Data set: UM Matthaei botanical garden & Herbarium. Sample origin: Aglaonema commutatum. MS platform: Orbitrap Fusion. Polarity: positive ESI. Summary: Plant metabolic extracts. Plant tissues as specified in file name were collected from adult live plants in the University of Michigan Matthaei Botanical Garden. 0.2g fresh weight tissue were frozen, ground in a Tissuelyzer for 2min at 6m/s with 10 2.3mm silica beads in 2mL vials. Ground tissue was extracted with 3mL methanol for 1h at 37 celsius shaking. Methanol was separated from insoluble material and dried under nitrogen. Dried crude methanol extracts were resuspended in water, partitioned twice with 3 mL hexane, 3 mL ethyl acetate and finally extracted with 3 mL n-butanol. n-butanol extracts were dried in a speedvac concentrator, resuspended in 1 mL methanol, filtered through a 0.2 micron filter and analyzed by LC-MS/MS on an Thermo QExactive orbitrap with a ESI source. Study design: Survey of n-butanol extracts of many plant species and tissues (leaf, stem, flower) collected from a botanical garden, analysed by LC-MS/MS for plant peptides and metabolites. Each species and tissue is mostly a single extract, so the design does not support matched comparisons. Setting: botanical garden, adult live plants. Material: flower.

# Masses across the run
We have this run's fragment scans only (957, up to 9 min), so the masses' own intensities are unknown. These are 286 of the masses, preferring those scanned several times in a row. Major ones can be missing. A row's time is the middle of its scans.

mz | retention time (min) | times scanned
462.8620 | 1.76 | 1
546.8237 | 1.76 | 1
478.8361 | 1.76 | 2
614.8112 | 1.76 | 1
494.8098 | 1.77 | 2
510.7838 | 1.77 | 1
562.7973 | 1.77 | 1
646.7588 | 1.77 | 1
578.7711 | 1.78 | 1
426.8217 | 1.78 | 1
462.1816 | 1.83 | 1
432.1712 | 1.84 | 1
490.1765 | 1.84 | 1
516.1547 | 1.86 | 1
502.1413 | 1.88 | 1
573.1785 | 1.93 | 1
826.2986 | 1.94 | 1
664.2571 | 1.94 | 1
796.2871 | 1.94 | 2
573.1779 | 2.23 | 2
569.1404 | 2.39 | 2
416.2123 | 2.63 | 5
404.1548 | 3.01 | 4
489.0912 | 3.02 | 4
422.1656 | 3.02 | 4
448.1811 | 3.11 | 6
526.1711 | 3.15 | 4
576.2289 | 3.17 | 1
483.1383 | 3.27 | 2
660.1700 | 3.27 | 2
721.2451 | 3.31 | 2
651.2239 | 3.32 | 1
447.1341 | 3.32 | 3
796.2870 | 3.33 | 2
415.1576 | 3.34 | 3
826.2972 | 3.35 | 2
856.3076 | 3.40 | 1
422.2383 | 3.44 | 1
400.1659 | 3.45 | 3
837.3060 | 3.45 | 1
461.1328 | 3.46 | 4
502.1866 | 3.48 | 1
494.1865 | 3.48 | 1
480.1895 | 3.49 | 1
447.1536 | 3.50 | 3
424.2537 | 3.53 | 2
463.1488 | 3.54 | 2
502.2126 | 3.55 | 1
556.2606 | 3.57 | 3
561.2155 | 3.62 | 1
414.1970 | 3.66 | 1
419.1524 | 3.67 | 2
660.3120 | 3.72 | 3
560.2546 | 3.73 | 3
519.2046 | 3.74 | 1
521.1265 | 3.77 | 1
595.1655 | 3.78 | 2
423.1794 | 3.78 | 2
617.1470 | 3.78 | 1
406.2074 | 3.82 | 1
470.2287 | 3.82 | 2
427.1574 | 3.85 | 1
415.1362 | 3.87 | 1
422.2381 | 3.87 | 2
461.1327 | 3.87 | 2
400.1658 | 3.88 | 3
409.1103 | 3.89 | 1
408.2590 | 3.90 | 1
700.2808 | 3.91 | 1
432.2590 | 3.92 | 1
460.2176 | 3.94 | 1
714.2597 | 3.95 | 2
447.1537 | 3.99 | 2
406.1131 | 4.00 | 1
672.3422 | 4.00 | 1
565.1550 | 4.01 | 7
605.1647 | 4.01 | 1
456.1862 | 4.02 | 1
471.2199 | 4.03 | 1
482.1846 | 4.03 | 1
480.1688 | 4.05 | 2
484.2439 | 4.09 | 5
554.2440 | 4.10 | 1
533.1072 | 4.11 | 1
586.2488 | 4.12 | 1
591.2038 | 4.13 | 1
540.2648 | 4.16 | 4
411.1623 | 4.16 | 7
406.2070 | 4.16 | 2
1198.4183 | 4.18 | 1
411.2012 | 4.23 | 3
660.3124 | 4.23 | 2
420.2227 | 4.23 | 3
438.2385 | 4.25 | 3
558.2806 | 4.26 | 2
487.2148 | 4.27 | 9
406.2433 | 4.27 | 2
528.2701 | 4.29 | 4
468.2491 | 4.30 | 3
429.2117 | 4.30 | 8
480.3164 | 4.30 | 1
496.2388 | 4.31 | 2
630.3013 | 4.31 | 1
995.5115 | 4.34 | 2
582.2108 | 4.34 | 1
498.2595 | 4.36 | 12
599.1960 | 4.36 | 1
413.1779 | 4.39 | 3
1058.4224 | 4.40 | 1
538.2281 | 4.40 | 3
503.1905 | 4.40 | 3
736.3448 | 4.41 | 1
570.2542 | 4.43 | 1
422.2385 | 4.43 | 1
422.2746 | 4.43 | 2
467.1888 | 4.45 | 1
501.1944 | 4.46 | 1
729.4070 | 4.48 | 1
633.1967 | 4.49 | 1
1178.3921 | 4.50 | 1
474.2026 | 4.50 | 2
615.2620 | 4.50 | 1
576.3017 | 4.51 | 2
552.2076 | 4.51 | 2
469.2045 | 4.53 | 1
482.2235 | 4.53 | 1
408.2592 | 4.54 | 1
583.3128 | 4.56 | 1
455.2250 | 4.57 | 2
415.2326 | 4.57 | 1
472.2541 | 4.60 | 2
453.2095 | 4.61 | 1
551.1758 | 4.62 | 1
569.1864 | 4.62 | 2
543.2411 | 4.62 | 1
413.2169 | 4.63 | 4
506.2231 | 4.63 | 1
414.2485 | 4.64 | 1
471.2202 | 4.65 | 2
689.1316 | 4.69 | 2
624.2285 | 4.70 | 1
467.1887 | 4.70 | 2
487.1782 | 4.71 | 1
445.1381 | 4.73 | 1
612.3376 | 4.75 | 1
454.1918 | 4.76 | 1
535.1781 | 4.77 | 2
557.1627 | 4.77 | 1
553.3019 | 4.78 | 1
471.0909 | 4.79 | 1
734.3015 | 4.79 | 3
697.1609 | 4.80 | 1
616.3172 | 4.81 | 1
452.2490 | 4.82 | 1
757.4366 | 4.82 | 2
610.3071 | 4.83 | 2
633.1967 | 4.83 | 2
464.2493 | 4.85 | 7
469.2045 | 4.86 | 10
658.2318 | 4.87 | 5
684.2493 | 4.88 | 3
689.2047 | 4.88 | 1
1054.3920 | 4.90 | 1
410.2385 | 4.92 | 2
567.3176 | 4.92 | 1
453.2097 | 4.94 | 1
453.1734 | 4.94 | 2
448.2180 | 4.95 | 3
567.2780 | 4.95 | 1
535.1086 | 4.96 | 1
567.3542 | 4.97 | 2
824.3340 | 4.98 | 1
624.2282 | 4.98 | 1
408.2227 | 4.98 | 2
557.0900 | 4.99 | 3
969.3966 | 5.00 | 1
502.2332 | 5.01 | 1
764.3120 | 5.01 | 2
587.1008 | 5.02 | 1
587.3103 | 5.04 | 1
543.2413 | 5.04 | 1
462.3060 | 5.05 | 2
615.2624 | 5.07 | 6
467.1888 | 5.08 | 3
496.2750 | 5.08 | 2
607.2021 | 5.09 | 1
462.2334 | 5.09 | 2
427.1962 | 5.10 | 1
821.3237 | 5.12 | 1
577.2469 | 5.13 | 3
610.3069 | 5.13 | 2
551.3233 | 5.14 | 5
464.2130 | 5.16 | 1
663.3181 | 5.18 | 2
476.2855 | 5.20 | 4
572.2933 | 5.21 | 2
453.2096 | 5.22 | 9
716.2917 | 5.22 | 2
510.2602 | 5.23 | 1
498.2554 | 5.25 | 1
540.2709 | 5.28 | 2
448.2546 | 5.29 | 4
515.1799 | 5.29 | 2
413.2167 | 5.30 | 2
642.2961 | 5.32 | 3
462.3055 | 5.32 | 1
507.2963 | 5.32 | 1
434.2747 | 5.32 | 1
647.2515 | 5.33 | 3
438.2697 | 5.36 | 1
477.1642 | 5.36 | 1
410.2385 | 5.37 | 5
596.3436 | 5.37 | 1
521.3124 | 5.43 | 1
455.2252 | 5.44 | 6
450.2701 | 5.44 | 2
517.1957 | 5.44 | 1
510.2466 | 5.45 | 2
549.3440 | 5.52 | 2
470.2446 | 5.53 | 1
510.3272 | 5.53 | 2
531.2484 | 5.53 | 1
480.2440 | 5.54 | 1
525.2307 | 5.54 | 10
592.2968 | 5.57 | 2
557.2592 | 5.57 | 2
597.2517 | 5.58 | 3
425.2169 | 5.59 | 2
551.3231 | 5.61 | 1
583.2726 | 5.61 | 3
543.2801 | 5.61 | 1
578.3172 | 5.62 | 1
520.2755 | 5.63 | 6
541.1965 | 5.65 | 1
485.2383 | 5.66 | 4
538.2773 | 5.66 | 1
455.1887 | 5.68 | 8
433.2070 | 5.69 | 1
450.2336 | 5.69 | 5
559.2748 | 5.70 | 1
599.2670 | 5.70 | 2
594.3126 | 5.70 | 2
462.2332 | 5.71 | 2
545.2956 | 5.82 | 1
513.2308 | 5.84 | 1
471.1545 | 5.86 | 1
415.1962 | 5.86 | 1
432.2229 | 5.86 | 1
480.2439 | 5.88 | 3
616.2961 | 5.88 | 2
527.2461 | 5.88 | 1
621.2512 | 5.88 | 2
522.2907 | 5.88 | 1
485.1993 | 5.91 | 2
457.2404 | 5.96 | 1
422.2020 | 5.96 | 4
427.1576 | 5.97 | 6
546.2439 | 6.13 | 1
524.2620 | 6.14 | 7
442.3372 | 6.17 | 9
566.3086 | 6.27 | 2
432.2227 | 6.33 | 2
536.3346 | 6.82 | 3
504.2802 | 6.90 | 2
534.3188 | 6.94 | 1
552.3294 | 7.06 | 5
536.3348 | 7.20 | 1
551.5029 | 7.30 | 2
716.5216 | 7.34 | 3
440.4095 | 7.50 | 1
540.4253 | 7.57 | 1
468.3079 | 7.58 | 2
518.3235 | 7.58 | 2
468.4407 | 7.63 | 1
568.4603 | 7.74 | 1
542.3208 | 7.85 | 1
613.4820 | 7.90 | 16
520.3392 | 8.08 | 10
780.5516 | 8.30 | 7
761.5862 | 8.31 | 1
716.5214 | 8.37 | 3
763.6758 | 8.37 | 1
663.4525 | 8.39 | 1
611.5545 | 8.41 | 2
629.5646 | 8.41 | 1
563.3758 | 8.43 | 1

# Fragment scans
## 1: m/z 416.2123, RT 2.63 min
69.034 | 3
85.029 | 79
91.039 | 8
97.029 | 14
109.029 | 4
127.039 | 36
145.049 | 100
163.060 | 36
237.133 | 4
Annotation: Tentatively CCCCOC1OC(CO)C(OC2OC(CO)C(O)C(O)C2O)C(O)C1O or a related isomer (C16H30O11, [M+NH4]+). Confidence 0.52.
Chance of each structure for C16H30O11 [M+NH4]+:
  CCCCOC1OC(CO)C(OC2OC(CO)C(O)C(O)C2O)C(O)C1O 34%
  something else 66%
Peak formulas, by exact mass:
  237.133 C10H21O6+ (loss of C6H13NO5)
  163.060 C6H11O5+
  145.049 C6H9O4+
  127.039 C6H7O3+
  109.029 C6H5O2+
  97.029 C5H5O2+
  91.039 C3H7O3+
  85.029 C4H5O2+

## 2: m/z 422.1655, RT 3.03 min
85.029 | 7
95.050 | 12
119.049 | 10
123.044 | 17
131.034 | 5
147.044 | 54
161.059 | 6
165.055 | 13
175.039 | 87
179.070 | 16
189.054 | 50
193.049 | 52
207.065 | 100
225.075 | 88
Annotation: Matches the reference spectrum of gardenoside. Formula C17H24O11, ion [M+NH4]+, structure COC(=O)C1=COC(OC2OC(CO)C(O)C(O)C2O)C2C1C=CC2(O)CO. Could also be Feretoside (COC(=O)C1=COC(OC2OC(CO)C(O)C(O)C2O)C2C(CO)=CC(O)C12). Class: Lipids and lipid-like molecules / Prenol lipids.
Peak formulas, by exact mass:
  225.075 C11H13O5+ (loss of C6H15NO6)
  207.065 C11H11O4+
  193.049 C10H9O4+
  189.054 C11H9O3+
  179.070 C10H11O3+
  175.039 C10H7O3+
  165.055 C9H9O3+
  161.059 C10H9O2+
  147.044 C9H7O2+
  131.034 C5H7O4+
  123.044 C7H7O2+
  95.050 C6H7O+
  85.029 C4H5O2+

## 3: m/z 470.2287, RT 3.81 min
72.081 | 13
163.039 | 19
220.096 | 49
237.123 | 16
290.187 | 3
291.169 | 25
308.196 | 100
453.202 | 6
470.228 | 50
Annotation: Tentatively NCCCN(CCCCNC(=O)C=Cc1ccc(O)c(O)c1)C(=O)C=Cc1ccc(O)c(O)c1 or a related isomer (C25H31N3O6, [M+H]+). Confidence 0.53.
Peak formulas, by exact mass:
  470.228 C25H32N3O6+ precursor
  453.202 C25H29N2O6+ (loss of NH3)
  308.196 C16H26N3O3+ (loss of C9H6O3)
  291.169 C16H23N2O3+ (loss of C9H9NO3)
  237.123 C12H17N2O3+
  220.096 C12H14NO3+
  163.039 C9H7O3+
  72.081 C4H10N+

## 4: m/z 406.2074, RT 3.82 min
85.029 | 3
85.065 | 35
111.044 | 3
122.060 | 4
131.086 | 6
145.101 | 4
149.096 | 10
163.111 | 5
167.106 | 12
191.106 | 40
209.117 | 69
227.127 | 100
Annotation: Neutral formula C18H28O9 ([M+NH4]+); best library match 12:4+3O fatty acyl hexoside, SMILES O=C(O)CC1CCC(=O)C1CC=CCCOC1OC(CO)C(O)C(O)C1O. Stereochemistry is not determined. Class: Fatty Acyls.
Peak formulas, by exact mass:
  227.127 C12H19O4+ (loss of C6H13NO5)
  209.117 C12H17O3+ (loss of C6H15NO6)
  191.106 C12H15O2+
  167.106 C10H15O2+
  163.111 C11H15O+
  149.096 C10H13O+
  145.101 C11H13+
  131.086 C10H11+
  111.044 C6H7O2+
  85.065 C5H9O+
  85.029 C4H5O2+

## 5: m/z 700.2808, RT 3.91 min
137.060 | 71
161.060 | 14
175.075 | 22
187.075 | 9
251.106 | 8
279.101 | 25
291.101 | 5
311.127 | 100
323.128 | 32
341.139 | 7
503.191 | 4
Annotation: Tentatively COc1cc(C2Oc3c(OC)cc(C=CCOC4OC(CO)C(O)C(O)C4O)cc3C2CO)ccc1OC1OC(CO)C(O)C(O)C1O or a related isomer (C32H42O16, [M+NH4]+). Confidence 0.53. Class: 2-arylbenzofuran flavonoids.
Peak formulas, by exact mass:
  341.139 C20H21O5+
  323.128 C20H19O4+
  311.127 C19H19O4+
  291.101 C19H15O3+
  279.101 C18H15O3+
  251.106 C17H15O2+
  187.075 C12H11O2+
  175.075 C11H11O2+
  161.060 C10H9O2+
  137.060 C8H9O2+

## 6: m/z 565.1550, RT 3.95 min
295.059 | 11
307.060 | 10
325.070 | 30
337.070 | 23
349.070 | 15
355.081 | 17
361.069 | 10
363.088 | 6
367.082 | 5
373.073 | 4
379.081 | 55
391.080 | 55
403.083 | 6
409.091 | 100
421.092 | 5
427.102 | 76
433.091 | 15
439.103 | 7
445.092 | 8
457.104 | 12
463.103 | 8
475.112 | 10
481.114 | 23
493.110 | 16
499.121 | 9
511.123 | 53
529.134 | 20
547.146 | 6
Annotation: Isoschaftoside, C26H28O14, [M+H]+, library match (level 2). SMILES O=c1cc(-c2ccc(O)cc2)oc2c(C3OC(CO)C(O)C(O)C3O)c(O)c(C3OCC(O)C(O)C3O)c(O)c12 Alternative with the same formula: Schaftoside (O=c1cc(-c2ccc(O)cc2)oc2c(C3OCC(O)C(O)C3O)c(O)c(C3OC(CO)C(O)C(O)C3O)c(O)c12). (Phenylpropanoids and polyketides > Flavonoids).
Peak formulas, by exact mass:
  529.134 C26H25O12+ (loss of 2 H2O)
  511.123 C26H23O11+ (loss of 3 H2O)
  481.114 C25H21O10+
  463.103 C25H19O9+
  445.092 C25H17O8+
  439.103 C23H19O9+
  433.091 C24H17O8+
  427.102 C22H19O9+ (loss of C4H10O5)
  421.092 C23H17O8+
  367.082 C20H15O7+ (loss of C6H14O7)
  355.081 C19H15O7+
  337.070 C19H13O6+
  325.070 C18H13O6+
  307.060 C18H11O5+
  295.059 C17H11O5+

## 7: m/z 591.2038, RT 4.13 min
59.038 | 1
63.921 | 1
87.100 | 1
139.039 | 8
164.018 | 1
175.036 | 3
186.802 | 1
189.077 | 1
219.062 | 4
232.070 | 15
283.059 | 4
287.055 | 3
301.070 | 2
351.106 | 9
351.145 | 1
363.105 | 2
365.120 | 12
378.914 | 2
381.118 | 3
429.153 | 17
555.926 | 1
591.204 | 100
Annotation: Tentatively Citrusin B, COc1cc(C(O)C(CO)Oc2c(OC)cc(C=CCO)cc2OC)ccc1OC1OC(CO)C(O)C(O)C1O or a related isomer (C27H36O13, [M+Na]+). Confidence 0.58. Class: Lignan glycosides.
Peak formulas, by exact mass:
  591.204 C27H36NaO13+ precursor
  429.153 C21H26NaO8+ (loss of C6H10O5)
  381.118 C18H21O9+
  365.120 C16H22NaO8+
  363.105 C16H20NaO8+
  351.145 C18H23O7+
  301.070 C16H13O6+
  287.055 C15H11O6+
  283.059 C16H11O5+
  232.070 C11H13NaO4+•
  219.062 C10H12NaO4+
  175.036 C8H8NaO3+
  139.039 C7H7O3+

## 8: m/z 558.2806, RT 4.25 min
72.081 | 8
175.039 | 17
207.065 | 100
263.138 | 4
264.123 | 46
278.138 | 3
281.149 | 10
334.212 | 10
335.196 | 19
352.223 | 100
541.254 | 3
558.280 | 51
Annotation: Tentatively N(1),N(8)-bis(sinapoyl)-spermidine, COc1cc(C=CC(=O)NCCCCNCCCNC(=O)C=Cc2cc(OC)c(O)c(OC)c2)cc(OC)c1O (C29H39N3O8, [M+H]+). Confidence 0.55.
Chance of each structure for C29H39N3O8 [M+H]+:
  N(1),N(8)-bis(sinapoyl)-spermidine, COc1cc(C=CC(=O)NCCCCNCCCNC(=O)C=Cc2cc(OC)c(O)c(OC)c2)cc(OC)c1O 55%
  COc1cc(C=CC(=O)NCCCCN(CCCN)C(=O)C=Cc2cc(OC)c(O)c(OC)c2)cc(OC)c1O 11%
  COc1cc(C=CC(=O)NCCCN(CCCCN)C(=O)C=Cc2cc(OC)c(O)c(OC)c2)cc(OC)c1O 9%
  something else 25%
Peak formulas, by exact mass:
  558.280 C29H40N3O8+ precursor
  352.223 C18H30N3O4+
  335.196 C18H27N2O4+
  334.212 C18H28N3O3+
  281.149 C14H21N2O4+
  264.123 C14H18NO4+
  207.065 C11H11O4+
  175.039 C10H7O3+
  72.081 C4H10N+

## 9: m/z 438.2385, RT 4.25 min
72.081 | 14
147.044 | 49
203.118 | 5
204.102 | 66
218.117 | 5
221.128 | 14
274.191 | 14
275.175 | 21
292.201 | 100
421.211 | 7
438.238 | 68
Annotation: C25H31N3O4, [M+H]+: Dicoumaroyl Spermidine or an isomer (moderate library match). O=C(C=Cc1ccc(O)cc1)NCCCCNCCCNC(=O)C=Cc1ccc(O)cc1. Class: Benzene and substituted derivatives.
Peak formulas, by exact mass:
  438.238 C25H32N3O4+ precursor
  421.211 C25H29N2O4+ (loss of NH3)
  292.201 C16H26N3O2+ (loss of C9H6O2)
  275.175 C16H23N2O2+ (loss of C9H9NO2)
  274.191 C16H24N3O+ (loss of C9H8O3)
  221.128 C12H17N2O2+
  204.102 C12H14NO2+
  203.118 C12H15N2O+
  147.044 C9H7O2+
  72.081 C4H10N+

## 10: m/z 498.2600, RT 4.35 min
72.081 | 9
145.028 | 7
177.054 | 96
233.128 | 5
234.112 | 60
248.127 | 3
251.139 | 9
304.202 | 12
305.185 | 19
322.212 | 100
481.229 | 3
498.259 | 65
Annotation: [M+H]+ of Di-feruloyl-spermidine (C27H35N3O6); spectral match. COc1cc(C=CC(=O)NCCCCNCCCNC(=O)C=Cc2ccc(O)c(OC)c2)ccc1O Regioisomers cannot be ruled out by MS2. (Benzenoids / Phenols).
Peak formulas, by exact mass:
  498.259 C27H36N3O6+ precursor
  322.212 C17H28N3O3+ (loss of C10H8O3)
  305.185 C17H25N2O3+ (loss of C10H11NO3)
  234.112 C13H16NO3+ from *CCCNC(=O)C=Cc1ccc(O)c(OC)c1
  177.054 C10H9O3+ feruloyl acylium
  145.028 C9H5O2+

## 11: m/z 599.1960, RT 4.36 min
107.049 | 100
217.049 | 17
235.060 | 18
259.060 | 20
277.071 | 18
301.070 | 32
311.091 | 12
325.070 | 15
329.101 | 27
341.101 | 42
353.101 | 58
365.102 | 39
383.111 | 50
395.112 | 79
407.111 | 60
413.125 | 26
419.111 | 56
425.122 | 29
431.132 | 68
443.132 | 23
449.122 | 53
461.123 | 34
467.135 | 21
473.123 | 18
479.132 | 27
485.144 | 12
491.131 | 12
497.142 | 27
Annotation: Tentatively Phloretin + C-Hex, C-Hex, O=C(CCc1ccc(O)cc1)c1c(O)c(C2OC(CO)C(O)C(O)C2O)c(O)c(C2OC(CO)C(O)C(O)C2O)c1O (C27H34O15, [M+H]+).

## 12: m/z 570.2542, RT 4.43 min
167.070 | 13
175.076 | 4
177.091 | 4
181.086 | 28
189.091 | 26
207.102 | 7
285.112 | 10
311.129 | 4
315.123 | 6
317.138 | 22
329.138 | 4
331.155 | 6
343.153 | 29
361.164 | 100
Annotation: Tentatively COc1cc(C2Oc3c(OC)cc(CCCO)cc3C2COC2OC(CO)C(O)C(O)C2O)cc(OC)c1O or a related isomer (C27H36O12, [M+NH4]+). Confidence 0.52. Class: 2-arylbenzofuran flavonoids.
Peak formulas, by exact mass:
  361.164 C20H25O6+
  343.153 C20H23O5+
  331.155 C19H23O5+
  329.138 C19H21O5+
  317.138 C18H21O5+
  315.123 C18H19O5+
  285.112 C17H17O4+
  207.102 C12H15O3+
  189.091 C12H13O2+
  181.086 C10H13O3+
  177.091 C11H13O2+
  175.076 C11H11O2+
  167.070 C9H11O3+

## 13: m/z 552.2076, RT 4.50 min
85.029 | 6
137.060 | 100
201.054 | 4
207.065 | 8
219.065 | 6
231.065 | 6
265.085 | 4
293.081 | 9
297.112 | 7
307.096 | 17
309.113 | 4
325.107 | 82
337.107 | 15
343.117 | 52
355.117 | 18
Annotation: Tentatively Aegineoside, COc1cc(C2Oc3c(OC)cc(C=CC(=O)O)cc3C2CO)ccc1OC1OC(CO)C(O)C(O)C1O or a related isomer (C26H30O12, [M+NH4]+). Confidence 0.51. Class: 2-arylbenzofuran flavonoids.
Peak formulas, by exact mass:
  355.117 C20H19O6+ (loss of C6H15NO6)
  343.117 C19H19O6+
  325.107 C19H17O5+
  309.113 C19H17O4+
  297.112 C18H17O4+
  293.081 C18H13O4+
  265.085 C17H13O3+
  231.065 C13H11O4+
  219.065 C12H11O4+
  207.065 C11H11O4+
  137.060 C8H9O2+
  85.029 C4H5O2+

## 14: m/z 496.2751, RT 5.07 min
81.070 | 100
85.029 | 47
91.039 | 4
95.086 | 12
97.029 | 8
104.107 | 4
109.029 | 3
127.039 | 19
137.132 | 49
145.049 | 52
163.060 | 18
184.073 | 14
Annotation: Tentatively Jasminoside N, CC(C)=CCCC(C)=CCOC1OC(COC2OC(CO)C(O)C(O)C2O)C(O)C(O)C1O or a related isomer (C22H38O11, [M+NH4]+). Confidence 0.51. Class: Prenol lipids.
Chance of each structure for C22H38O11 [M+NH4]+:
  Jasminoside N, CC(C)=CCCC(C)=CCOC1OC(COC2OC(CO)C(O)C(O)C2O)C(O)C(O)C1O 12%
  C=CC(C)(CCC=C(C)C)OC1OC(CO)C(OC2OC(CO)C(O)C(O)C2O)C(O)C1O 9%
  CC(C)=CCCC(C)=CCOC1OC(CO)C(OC2OC(CO)C(O)C(O)C2O)C(O)C1O 6%
  C=CC(C)(CCC=C(C)C)OC1OC(COC2OC(CO)C(O)C(O)C2O)C(O)C(O)C1O (in silico) 3%
  something else 70%
Peak formulas, by exact mass:
  163.060 C6H11O5+
  145.049 C6H9O4+
  137.132 C10H17+
  127.039 C6H7O3+
  97.029 C5H5O2+
  95.086 C7H11+
  85.029 C4H5O2+
  81.070 C6H9+

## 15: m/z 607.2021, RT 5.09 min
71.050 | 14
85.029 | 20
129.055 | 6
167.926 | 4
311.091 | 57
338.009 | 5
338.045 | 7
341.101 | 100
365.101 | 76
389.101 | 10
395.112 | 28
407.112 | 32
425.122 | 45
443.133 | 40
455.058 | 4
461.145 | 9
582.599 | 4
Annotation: Level 2: embinin | C29H34O14 | [M+H]+ | COc1ccc(-c2cc(=O)c3c(O)c(C4OC(CO)C(O)C(O)C4OC4OC(C)C(O)C(O)C4O)c(OC)cc3o2)cc1 Isomers are not excluded. (Phenylpropanoids and polyketides / Flavonoids).
Peak formulas, by exact mass:
  443.133 C23H23O9+ (loss of C6H12O5)
  425.122 C23H21O8+ (loss of C6H14O6)
  395.112 C22H19O7+
  365.101 C21H17O6+
  341.101 C19H17O6+
  311.091 C18H15O5+
  129.055 C6H9O3+
  85.029 C4H5O2+
  71.050 C4H7O+

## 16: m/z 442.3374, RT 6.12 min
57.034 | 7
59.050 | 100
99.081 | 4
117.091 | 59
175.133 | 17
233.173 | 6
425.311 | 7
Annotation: Likely PPG (7), CC(O)COC(C)COC(C)COC(C)COC(C)COC(C)COC(C)CO (C21H44O8, [M+NH4]+). Confidence 0.86. Class: Organooxygen compounds.
Chance of each structure for C21H44O8 [M+NH4]+:
  PPG (7), CC(O)COC(C)COC(C)COC(C)COC(C)COC(C)COC(C)CO 86%
  CC(O)COCC(C)OCC(C)OCC(C)OCC(C)OCC(C)OCC(C)O 3%
  something else 11%
Peak formulas, by exact mass:
  425.311 C21H45O8+ (loss of NH3)
  175.133 C9H19O3+
  117.091 C6H13O2+
  99.081 C6H11O+
  59.050 C3H7O+
  57.034 C3H5O+

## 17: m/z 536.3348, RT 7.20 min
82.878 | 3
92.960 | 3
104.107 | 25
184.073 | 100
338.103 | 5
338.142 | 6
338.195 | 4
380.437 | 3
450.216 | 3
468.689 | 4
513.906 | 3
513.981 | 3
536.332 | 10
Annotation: A weak lead: PC 18:1, C26H50NO8P, [M+H]+. Confidence 0.51.
Peak formulas, by exact mass:
  536.332 C26H51NO8P+ precursor
  184.073 C5H15NO4P+
  104.107 C5H14NO+

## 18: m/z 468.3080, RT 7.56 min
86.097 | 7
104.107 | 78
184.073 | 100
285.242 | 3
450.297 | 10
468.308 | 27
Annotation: lysophosphatidylcholine; LPC 14:0; C22H46NO7P; [M+H]+. The spectrum gives chain length, not branching or attachment site.
Peak formulas, by exact mass:
  468.308 C22H47NO7P+ precursor
  450.297 C22H45NO6P+ (loss of H2O)
  184.073 C5H15NO4P+
  104.107 C5H14NO+
  86.097 C5H12N+

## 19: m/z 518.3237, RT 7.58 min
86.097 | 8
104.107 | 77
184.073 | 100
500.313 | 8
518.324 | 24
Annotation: Lipid: LPC 18:3 (C26H48NO7P, [M+H]+). Double-bond position and branching are not determined.
Peak formulas, by exact mass:
  518.324 C26H49NO7P+ precursor
  500.313 C26H47NO6P+ (loss of H2O)
  184.073 C5H15NO4P+
  104.107 C5H14NO+
  86.097 C5H12N+

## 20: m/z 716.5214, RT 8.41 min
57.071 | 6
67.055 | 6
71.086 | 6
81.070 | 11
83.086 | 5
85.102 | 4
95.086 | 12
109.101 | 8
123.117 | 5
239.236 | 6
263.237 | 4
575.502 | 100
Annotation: Lipid: PE 34:2 (C39H74NO8P, [M+H]+). Sum composition; the individual chains are not resolved.
Peak formulas, by exact mass:
  575.502 C37H67O4+ (loss of C2H8NO4P)
  263.237 C18H31O+
  239.236 C16H31O+
  123.117 C9H15+
  109.101 C8H13+
  95.086 C7H11+
  85.102 C6H13+
  83.086 C6H11+
  81.070 C6H9+
  71.086 C5H11+
  67.055 C5H7+
  57.071 C4H9+

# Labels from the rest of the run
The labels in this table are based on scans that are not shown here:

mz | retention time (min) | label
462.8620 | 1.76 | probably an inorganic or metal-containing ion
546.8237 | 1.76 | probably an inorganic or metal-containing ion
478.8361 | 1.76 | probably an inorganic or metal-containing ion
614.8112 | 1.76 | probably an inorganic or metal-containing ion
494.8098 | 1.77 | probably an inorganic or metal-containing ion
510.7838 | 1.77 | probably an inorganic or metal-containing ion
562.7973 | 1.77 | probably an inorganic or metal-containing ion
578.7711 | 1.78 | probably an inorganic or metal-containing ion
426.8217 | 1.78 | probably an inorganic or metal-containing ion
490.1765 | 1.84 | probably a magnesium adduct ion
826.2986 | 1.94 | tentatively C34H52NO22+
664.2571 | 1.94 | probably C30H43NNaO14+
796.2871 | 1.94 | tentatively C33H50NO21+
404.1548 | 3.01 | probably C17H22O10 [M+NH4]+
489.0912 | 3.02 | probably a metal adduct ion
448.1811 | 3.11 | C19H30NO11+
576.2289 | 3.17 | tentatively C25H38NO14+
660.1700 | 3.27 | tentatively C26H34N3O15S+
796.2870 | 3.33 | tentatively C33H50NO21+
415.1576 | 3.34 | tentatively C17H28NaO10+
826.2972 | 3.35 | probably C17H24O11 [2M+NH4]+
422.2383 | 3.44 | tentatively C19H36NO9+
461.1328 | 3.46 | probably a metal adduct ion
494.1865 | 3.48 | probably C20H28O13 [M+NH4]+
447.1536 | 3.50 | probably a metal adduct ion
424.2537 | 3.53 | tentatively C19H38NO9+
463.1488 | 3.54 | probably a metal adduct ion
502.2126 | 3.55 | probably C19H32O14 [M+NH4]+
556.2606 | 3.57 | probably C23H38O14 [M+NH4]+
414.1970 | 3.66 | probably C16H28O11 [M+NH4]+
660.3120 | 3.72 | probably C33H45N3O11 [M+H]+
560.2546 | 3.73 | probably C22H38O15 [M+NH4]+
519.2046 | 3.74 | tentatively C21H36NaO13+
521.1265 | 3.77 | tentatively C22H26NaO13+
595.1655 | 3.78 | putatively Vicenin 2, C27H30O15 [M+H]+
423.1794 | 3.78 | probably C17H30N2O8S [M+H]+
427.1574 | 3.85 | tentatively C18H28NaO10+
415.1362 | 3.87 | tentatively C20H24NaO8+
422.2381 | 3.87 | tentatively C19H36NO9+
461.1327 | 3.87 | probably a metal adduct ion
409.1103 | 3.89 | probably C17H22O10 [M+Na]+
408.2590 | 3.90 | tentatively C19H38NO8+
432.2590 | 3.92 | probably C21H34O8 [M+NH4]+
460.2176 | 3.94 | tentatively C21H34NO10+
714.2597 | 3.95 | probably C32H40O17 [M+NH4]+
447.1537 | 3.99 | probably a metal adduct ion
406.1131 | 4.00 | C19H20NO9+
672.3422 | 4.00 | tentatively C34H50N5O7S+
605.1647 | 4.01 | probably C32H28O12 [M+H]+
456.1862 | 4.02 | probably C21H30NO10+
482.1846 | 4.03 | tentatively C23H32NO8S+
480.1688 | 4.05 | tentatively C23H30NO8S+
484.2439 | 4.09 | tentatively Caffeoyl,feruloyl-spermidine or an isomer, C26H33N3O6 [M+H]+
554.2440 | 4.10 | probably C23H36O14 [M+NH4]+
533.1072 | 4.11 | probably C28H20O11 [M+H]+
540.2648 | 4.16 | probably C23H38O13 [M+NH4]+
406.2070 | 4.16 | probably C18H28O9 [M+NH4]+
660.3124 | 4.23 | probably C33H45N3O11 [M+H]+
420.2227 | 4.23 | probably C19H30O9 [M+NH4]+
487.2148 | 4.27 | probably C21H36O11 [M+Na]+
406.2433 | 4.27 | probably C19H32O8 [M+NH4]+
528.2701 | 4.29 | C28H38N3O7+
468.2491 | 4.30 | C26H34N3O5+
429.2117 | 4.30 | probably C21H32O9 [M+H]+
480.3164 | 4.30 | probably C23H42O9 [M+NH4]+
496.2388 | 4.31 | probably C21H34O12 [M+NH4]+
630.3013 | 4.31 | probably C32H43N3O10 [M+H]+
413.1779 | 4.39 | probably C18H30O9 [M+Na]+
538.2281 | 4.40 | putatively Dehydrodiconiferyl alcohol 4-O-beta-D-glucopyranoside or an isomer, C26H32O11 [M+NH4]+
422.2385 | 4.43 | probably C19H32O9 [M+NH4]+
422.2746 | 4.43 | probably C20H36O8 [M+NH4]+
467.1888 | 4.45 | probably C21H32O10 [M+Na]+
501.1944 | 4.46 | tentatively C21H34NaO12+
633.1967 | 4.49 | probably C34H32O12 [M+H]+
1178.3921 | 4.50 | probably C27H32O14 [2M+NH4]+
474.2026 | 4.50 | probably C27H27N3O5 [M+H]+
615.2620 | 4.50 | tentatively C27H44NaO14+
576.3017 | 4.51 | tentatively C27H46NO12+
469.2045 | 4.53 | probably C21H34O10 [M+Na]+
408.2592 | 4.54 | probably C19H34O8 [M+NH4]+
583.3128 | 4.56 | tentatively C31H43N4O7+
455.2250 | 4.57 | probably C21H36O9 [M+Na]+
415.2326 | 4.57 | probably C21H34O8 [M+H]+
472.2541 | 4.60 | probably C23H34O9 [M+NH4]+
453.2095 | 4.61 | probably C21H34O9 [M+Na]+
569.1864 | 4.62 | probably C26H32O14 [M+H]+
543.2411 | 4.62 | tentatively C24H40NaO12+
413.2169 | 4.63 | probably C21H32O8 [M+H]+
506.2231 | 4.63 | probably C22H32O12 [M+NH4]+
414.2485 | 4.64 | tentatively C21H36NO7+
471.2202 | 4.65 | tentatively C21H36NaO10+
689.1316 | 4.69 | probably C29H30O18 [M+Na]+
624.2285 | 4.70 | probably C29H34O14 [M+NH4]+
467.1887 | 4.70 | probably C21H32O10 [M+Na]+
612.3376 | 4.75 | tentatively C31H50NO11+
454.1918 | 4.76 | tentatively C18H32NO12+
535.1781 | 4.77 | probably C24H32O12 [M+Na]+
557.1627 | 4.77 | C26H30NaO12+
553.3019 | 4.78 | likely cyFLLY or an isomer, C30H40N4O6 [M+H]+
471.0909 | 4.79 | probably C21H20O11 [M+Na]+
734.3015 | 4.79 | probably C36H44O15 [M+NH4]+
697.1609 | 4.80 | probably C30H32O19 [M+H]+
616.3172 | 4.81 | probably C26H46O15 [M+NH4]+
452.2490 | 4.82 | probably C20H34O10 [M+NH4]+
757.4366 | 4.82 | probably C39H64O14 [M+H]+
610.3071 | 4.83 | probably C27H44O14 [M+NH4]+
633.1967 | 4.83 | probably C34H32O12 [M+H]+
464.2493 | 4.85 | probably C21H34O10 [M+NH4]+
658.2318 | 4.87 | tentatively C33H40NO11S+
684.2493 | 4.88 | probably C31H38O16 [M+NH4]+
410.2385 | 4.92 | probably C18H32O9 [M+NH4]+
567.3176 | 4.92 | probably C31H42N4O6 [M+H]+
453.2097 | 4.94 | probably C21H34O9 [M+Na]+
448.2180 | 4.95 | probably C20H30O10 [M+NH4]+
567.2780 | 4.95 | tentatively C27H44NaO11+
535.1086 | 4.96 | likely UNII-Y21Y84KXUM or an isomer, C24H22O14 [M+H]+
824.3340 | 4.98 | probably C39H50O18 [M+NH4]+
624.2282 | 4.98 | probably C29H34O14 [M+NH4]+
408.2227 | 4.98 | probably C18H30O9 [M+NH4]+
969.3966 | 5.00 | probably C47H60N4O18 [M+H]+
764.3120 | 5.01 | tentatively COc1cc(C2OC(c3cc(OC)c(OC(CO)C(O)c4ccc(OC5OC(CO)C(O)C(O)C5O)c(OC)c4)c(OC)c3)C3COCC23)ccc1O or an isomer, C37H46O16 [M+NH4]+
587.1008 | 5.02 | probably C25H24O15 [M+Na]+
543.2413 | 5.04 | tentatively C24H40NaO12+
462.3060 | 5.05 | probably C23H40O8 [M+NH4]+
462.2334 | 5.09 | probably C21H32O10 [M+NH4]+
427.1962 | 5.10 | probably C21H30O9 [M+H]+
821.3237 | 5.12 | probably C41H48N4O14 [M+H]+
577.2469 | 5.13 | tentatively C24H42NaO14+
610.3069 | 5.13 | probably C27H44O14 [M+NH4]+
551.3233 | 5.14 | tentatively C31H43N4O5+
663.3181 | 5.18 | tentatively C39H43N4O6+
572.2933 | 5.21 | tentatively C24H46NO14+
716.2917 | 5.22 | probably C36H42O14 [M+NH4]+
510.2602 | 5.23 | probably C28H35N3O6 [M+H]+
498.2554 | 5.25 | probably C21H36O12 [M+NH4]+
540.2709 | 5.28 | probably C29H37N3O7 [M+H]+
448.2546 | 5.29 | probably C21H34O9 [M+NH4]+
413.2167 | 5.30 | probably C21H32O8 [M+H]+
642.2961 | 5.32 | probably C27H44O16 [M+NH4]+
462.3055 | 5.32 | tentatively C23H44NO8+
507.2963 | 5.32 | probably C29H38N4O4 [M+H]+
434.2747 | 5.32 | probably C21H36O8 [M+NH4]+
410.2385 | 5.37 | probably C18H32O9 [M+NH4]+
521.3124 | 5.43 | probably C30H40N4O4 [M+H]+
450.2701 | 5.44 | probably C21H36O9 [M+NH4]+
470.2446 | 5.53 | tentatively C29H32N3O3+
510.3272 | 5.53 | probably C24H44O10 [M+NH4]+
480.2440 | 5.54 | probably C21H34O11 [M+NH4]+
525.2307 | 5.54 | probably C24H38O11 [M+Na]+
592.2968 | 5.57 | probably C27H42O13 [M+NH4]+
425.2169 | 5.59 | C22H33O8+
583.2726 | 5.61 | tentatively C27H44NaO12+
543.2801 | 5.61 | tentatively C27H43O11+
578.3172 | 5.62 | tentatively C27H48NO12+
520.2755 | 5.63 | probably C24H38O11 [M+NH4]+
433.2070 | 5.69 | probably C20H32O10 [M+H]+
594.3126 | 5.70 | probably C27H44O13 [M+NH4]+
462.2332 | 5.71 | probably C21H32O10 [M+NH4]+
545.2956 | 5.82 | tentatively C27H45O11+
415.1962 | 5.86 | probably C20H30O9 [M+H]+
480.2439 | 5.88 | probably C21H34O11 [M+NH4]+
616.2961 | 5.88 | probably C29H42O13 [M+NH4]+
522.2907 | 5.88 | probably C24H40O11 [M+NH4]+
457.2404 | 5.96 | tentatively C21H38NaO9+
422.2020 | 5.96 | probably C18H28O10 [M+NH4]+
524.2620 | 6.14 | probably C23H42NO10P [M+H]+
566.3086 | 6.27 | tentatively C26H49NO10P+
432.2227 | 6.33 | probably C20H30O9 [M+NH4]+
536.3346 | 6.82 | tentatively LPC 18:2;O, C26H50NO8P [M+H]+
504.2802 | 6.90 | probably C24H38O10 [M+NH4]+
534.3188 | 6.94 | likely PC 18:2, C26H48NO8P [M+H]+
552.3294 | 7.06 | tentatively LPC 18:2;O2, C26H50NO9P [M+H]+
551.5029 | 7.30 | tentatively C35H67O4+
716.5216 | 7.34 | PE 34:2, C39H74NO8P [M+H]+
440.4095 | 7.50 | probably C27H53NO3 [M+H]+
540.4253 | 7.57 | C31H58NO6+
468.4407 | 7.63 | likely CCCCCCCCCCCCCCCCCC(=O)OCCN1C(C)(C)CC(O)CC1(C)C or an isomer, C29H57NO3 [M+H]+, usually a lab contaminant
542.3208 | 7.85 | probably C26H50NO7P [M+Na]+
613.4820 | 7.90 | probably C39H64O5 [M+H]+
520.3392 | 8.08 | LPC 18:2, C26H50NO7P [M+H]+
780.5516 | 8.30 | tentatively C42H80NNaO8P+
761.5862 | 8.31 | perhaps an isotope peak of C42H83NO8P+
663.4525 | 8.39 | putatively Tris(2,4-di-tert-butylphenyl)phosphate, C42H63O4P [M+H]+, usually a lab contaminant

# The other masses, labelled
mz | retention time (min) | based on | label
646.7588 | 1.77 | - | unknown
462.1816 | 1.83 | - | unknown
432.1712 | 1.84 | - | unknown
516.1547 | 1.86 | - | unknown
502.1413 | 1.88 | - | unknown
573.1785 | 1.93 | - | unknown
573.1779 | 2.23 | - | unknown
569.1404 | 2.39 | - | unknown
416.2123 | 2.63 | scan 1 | tentatively CCCCOC1OC(CO)C(OC2OC(CO)C(O)C(O)C2O)C(O)C1O or an isomer, C16H30O11 [M+NH4]+
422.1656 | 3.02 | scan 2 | putatively gardenoside or an isomer, C17H24O11 [M+NH4]+
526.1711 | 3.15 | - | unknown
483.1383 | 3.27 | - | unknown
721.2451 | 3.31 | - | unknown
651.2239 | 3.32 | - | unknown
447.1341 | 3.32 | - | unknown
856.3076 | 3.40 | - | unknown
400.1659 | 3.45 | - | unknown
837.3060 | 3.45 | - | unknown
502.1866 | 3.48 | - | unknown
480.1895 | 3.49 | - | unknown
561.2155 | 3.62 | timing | probably [M+Na]+ of the molecule that gives 556.2606 (C23H38O14)
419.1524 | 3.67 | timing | probably [M+Na]+ of the molecule that gives 414.1970 (C16H28O11)
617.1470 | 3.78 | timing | probably [M+Na]+ of the molecule that gives 595.1655 (putatively Vicenin 2)
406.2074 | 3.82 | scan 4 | putatively 12:4+3O fatty acyl hexoside or an isomer, C18H28O9 [M+NH4]+
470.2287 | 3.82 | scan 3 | tentatively NCCCN(CCCCNC(=O)C=Cc1ccc(O)c(O)c1)C(=O)C=Cc1ccc(O)c(O)c1 or an isomer, C25H31N3O6 [M+H]+
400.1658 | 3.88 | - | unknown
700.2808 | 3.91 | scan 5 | tentatively COc1cc(C2Oc3c(OC)cc(C=CCOC4OC(CO)C(O)C(O)C4O)cc3C2CO)ccc1OC1OC(CO)C(O)C(O)C1O or an isomer, C32H42O16 [M+NH4]+
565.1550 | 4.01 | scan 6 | putatively Isoschaftoside or an isomer, C26H28O14 [M+H]+
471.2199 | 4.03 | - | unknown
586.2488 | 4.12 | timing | probably [M+NH4]+ of the molecule that gives 591.2038 (tentatively Citrusin B or an isomer)
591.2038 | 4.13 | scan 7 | tentatively Citrusin B or an isomer, C27H36O13 [M+Na]+
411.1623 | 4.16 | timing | probably [M+Na]+ of the molecule that gives 406.2070 (C18H28O9)
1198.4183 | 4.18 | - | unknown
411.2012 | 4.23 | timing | probably [M+H-H2O]+ of the molecule that gives 429.2117 (C21H32O9)
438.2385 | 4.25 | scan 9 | tentatively Dicoumaroyl Spermidine or an isomer, C25H31N3O4 [M+H]+
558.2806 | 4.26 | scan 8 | tentatively N(1),N(8)-bis(sinapoyl)-spermidine, C29H39N3O8 [M+H]+
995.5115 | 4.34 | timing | probably [2M+H]+ of the molecule that gives 498.2595 (putatively Di-feruloyl-spermidine)
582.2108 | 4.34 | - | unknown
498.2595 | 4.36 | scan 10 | putatively Di-feruloyl-spermidine, C27H35N3O6 [M+H]+
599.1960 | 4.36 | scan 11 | tentatively Phloretin + C-Hex, C-Hex, C27H34O15 [M+H]+
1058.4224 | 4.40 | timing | probably [2M+NH4]+ of the molecule that gives 538.2281 (C26H32O11)
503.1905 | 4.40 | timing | probably [M+H-H2O]+ of the molecule that gives 538.2281 (C26H32O11)
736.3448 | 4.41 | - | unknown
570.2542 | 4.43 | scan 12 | tentatively COc1cc(C2Oc3c(OC)cc(CCCO)cc3C2COC2OC(CO)C(O)C(O)C2O)cc(OC)c1O or an isomer, C27H36O12 [M+NH4]+
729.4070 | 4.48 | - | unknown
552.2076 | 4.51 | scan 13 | tentatively Aegineoside or an isomer, C26H30O12 [M+NH4]+
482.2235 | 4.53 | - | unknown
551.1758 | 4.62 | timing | probably [M+H-H2O]+ of the molecule that gives 569.1864 (C26H32O14)
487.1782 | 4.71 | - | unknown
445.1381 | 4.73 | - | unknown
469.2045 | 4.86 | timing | probably [M+Na]+ of the molecule that gives 464.2493 (C21H34O10)
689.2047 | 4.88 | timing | probably [M+Na]+ of the molecule that gives 684.2493 (C31H38O16)
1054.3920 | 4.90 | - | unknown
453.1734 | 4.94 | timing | probably [M+Na]+ of the molecule that gives 448.2180 (C20H30O10)
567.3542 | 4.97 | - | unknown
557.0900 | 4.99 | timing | probably [M+Na]+ of the molecule that gives 535.1086 (likely UNII-Y21Y84KXUM or an isomer)
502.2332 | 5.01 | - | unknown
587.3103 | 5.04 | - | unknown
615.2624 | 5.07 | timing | probably [M+Na]+ of the molecule that gives 610.3069 (C27H44O14)
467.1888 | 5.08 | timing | probably [M+Na]+ of the molecule that gives 462.2334 (C21H32O10)
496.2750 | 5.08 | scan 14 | tentatively Jasminoside N or an isomer, C22H38O11 [M+NH4]+
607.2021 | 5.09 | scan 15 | putatively embinin or an isomer, C29H34O14 [M+H]+
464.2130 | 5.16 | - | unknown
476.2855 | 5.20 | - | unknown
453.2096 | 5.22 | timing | probably [M+Na]+ of the molecule that gives 448.2546 (C21H34O9)
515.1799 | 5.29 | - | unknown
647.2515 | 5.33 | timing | probably [M+Na]+ of the molecule that gives 642.2961 (C27H44O16)
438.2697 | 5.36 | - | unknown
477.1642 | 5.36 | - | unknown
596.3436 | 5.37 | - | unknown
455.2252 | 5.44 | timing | probably [M+Na]+ of the molecule that gives 450.2701 (C21H36O9)
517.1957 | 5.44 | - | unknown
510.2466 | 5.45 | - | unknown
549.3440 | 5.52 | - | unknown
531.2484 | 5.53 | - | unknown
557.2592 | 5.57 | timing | probably [M+H-H2O]+ of the molecule that gives 592.2968 (C27H42O13)
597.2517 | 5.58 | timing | probably [M+Na]+ of the molecule that gives 592.2968 (C27H42O13)
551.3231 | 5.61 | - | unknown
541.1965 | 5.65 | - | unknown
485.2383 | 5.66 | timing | probably [M+H-H2O]+ of the molecule that gives 520.2755 (C24H38O11)
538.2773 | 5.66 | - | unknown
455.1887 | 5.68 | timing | probably [M+Na]+ of the molecule that gives 433.2070 (C20H32O10)
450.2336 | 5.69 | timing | probably [M+NH4]+ of the molecule that gives 433.2070 (C20H32O10)
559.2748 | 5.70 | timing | probably [M+H-H2O]+ of the molecule that gives 594.3126 (C27H44O13)
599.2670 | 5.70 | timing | probably [M+Na]+ of the molecule that gives 594.3126 (C27H44O13)
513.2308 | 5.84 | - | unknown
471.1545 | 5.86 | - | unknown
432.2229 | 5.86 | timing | probably [M+NH4]+ of the molecule that gives 415.1962 (C20H30O9)
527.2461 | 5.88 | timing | probably [M+Na]+ of the molecule that gives 522.2907 (C24H40O11)
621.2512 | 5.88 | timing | probably [M+Na]+ of the molecule that gives 616.2961 (C29H42O13)
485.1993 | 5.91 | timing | probably [M+Na]+ of the molecule that gives 480.2439 (C21H34O11)
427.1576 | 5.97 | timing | probably [M+Na]+ of the molecule that gives 422.2020 (C18H28O10)
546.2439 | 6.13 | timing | probably [M+Na]+ of the molecule that gives 524.2620 (C23H42NO10P)
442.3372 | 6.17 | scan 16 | likely PPG (7), C21H44O8 [M+NH4]+, usually a lab contaminant
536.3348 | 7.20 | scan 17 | tentatively PC 18:1, C26H50NO8P [M+H]+
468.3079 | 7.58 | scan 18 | LPC 14:0, C22H46NO7P [M+H]+
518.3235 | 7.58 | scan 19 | LPC 18:3, C26H48NO7P [M+H]+
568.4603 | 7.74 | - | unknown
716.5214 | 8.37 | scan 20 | PE 34:2, C39H74NO8P [M+H]+
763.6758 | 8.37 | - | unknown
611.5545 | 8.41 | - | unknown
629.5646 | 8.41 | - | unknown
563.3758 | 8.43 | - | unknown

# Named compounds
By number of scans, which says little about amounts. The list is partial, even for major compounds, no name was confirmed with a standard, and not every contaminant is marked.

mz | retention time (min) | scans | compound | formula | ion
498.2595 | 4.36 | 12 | putatively Di-feruloyl-spermidine | C27H35N3O6 | [M+H]+
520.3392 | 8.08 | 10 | LPC 18:2 | C26H50NO7P | [M+H]+
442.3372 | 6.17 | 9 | likely PPG (7), usually a lab contaminant | C21H44O8 | [M+NH4]+
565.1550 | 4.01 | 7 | putatively Isoschaftoside or an isomer | C26H28O14 | [M+H]+
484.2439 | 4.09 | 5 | tentatively Caffeoyl,feruloyl-spermidine or an isomer | C26H33N3O6 | [M+H]+
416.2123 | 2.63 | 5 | tentatively CCCCOC1OC(CO)C(OC2OC(CO)C(O)C(O)C2O)C(O)C1O or an isomer | C16H30O11 | [M+NH4]+
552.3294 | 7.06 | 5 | tentatively LPC 18:2;O2 | C26H50NO9P | [M+H]+
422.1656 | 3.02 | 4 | putatively gardenoside or an isomer | C17H24O11 | [M+NH4]+
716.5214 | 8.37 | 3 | PE 34:2 | C39H74NO8P | [M+H]+
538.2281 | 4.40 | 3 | putatively Dehydrodiconiferyl alcohol 4-O-beta-D-glucopyranoside or an isomer | C26H32O11 | [M+NH4]+
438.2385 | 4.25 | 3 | tentatively Dicoumaroyl Spermidine or an isomer | C25H31N3O4 | [M+H]+
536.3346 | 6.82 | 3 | tentatively LPC 18:2;O | C26H50NO8P | [M+H]+
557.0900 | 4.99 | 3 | likely UNII-Y21Y84KXUM or an isomer | C24H22O14 | probably [M+Na]+
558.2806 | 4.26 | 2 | tentatively N(1),N(8)-bis(sinapoyl)-spermidine | C29H39N3O8 | [M+H]+
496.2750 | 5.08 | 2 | tentatively Jasminoside N or an isomer | C22H38O11 | [M+NH4]+
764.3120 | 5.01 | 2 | tentatively COc1cc(C2OC(c3cc(OC)c(OC(CO)C(O)c4ccc(OC5OC(CO)C(O)C(O)C5O)c(OC)c4)c(OC)c3)C3COCC23)ccc1O or an isomer | C37H46O16 | [M+NH4]+
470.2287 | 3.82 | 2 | tentatively NCCCN(CCCCNC(=O)C=Cc1ccc(O)c(O)c1)C(=O)C=Cc1ccc(O)c(O)c1 or an isomer | C25H31N3O6 | [M+H]+
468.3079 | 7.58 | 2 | LPC 14:0 | C22H46NO7P | [M+H]+
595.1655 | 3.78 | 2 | putatively Vicenin 2 | C27H30O15 | [M+H]+
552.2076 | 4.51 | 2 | tentatively Aegineoside or an isomer | C26H30O12 | [M+NH4]+
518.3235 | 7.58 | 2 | LPC 18:3 | C26H48NO7P | [M+H]+
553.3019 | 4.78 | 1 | likely cyFLLY or an isomer | C30H40N4O6 | [M+H]+
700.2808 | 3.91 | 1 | tentatively COc1cc(C2Oc3c(OC)cc(C=CCOC4OC(CO)C(O)C(O)C4O)cc3C2CO)ccc1OC1OC(CO)C(O)C(O)C1O or an isomer | C32H42O16 | [M+NH4]+
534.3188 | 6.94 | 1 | likely PC 18:2 | C26H48NO8P | [M+H]+
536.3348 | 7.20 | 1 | tentatively PC 18:1 | C26H50NO8P | [M+H]+
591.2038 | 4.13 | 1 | tentatively Citrusin B or an isomer | C27H36O13 | [M+Na]+
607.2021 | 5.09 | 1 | putatively embinin or an isomer | C29H34O14 | [M+H]+
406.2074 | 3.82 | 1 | putatively 12:4+3O fatty acyl hexoside or an isomer | C18H28O9 | [M+NH4]+
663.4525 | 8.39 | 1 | putatively Tris(2,4-di-tert-butylphenyl)phosphate, usually a lab contaminant | C42H63O4P | [M+H]+
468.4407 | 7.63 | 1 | likely CCCCCCCCCCCCCCCCCC(=O)OCCN1C(C)(C)CC(O)CC1(C)C or an isomer, usually a lab contaminant | C29H57NO3 | [M+H]+
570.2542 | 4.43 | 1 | tentatively COc1cc(C2Oc3c(OC)cc(CCCO)cc3C2COC2OC(CO)C(O)C(O)C2O)cc(OC)c1O or an isomer | C27H36O12 | [M+NH4]+
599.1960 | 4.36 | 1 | tentatively Phloretin + C-Hex, C-Hex | C27H34O15 | [M+H]+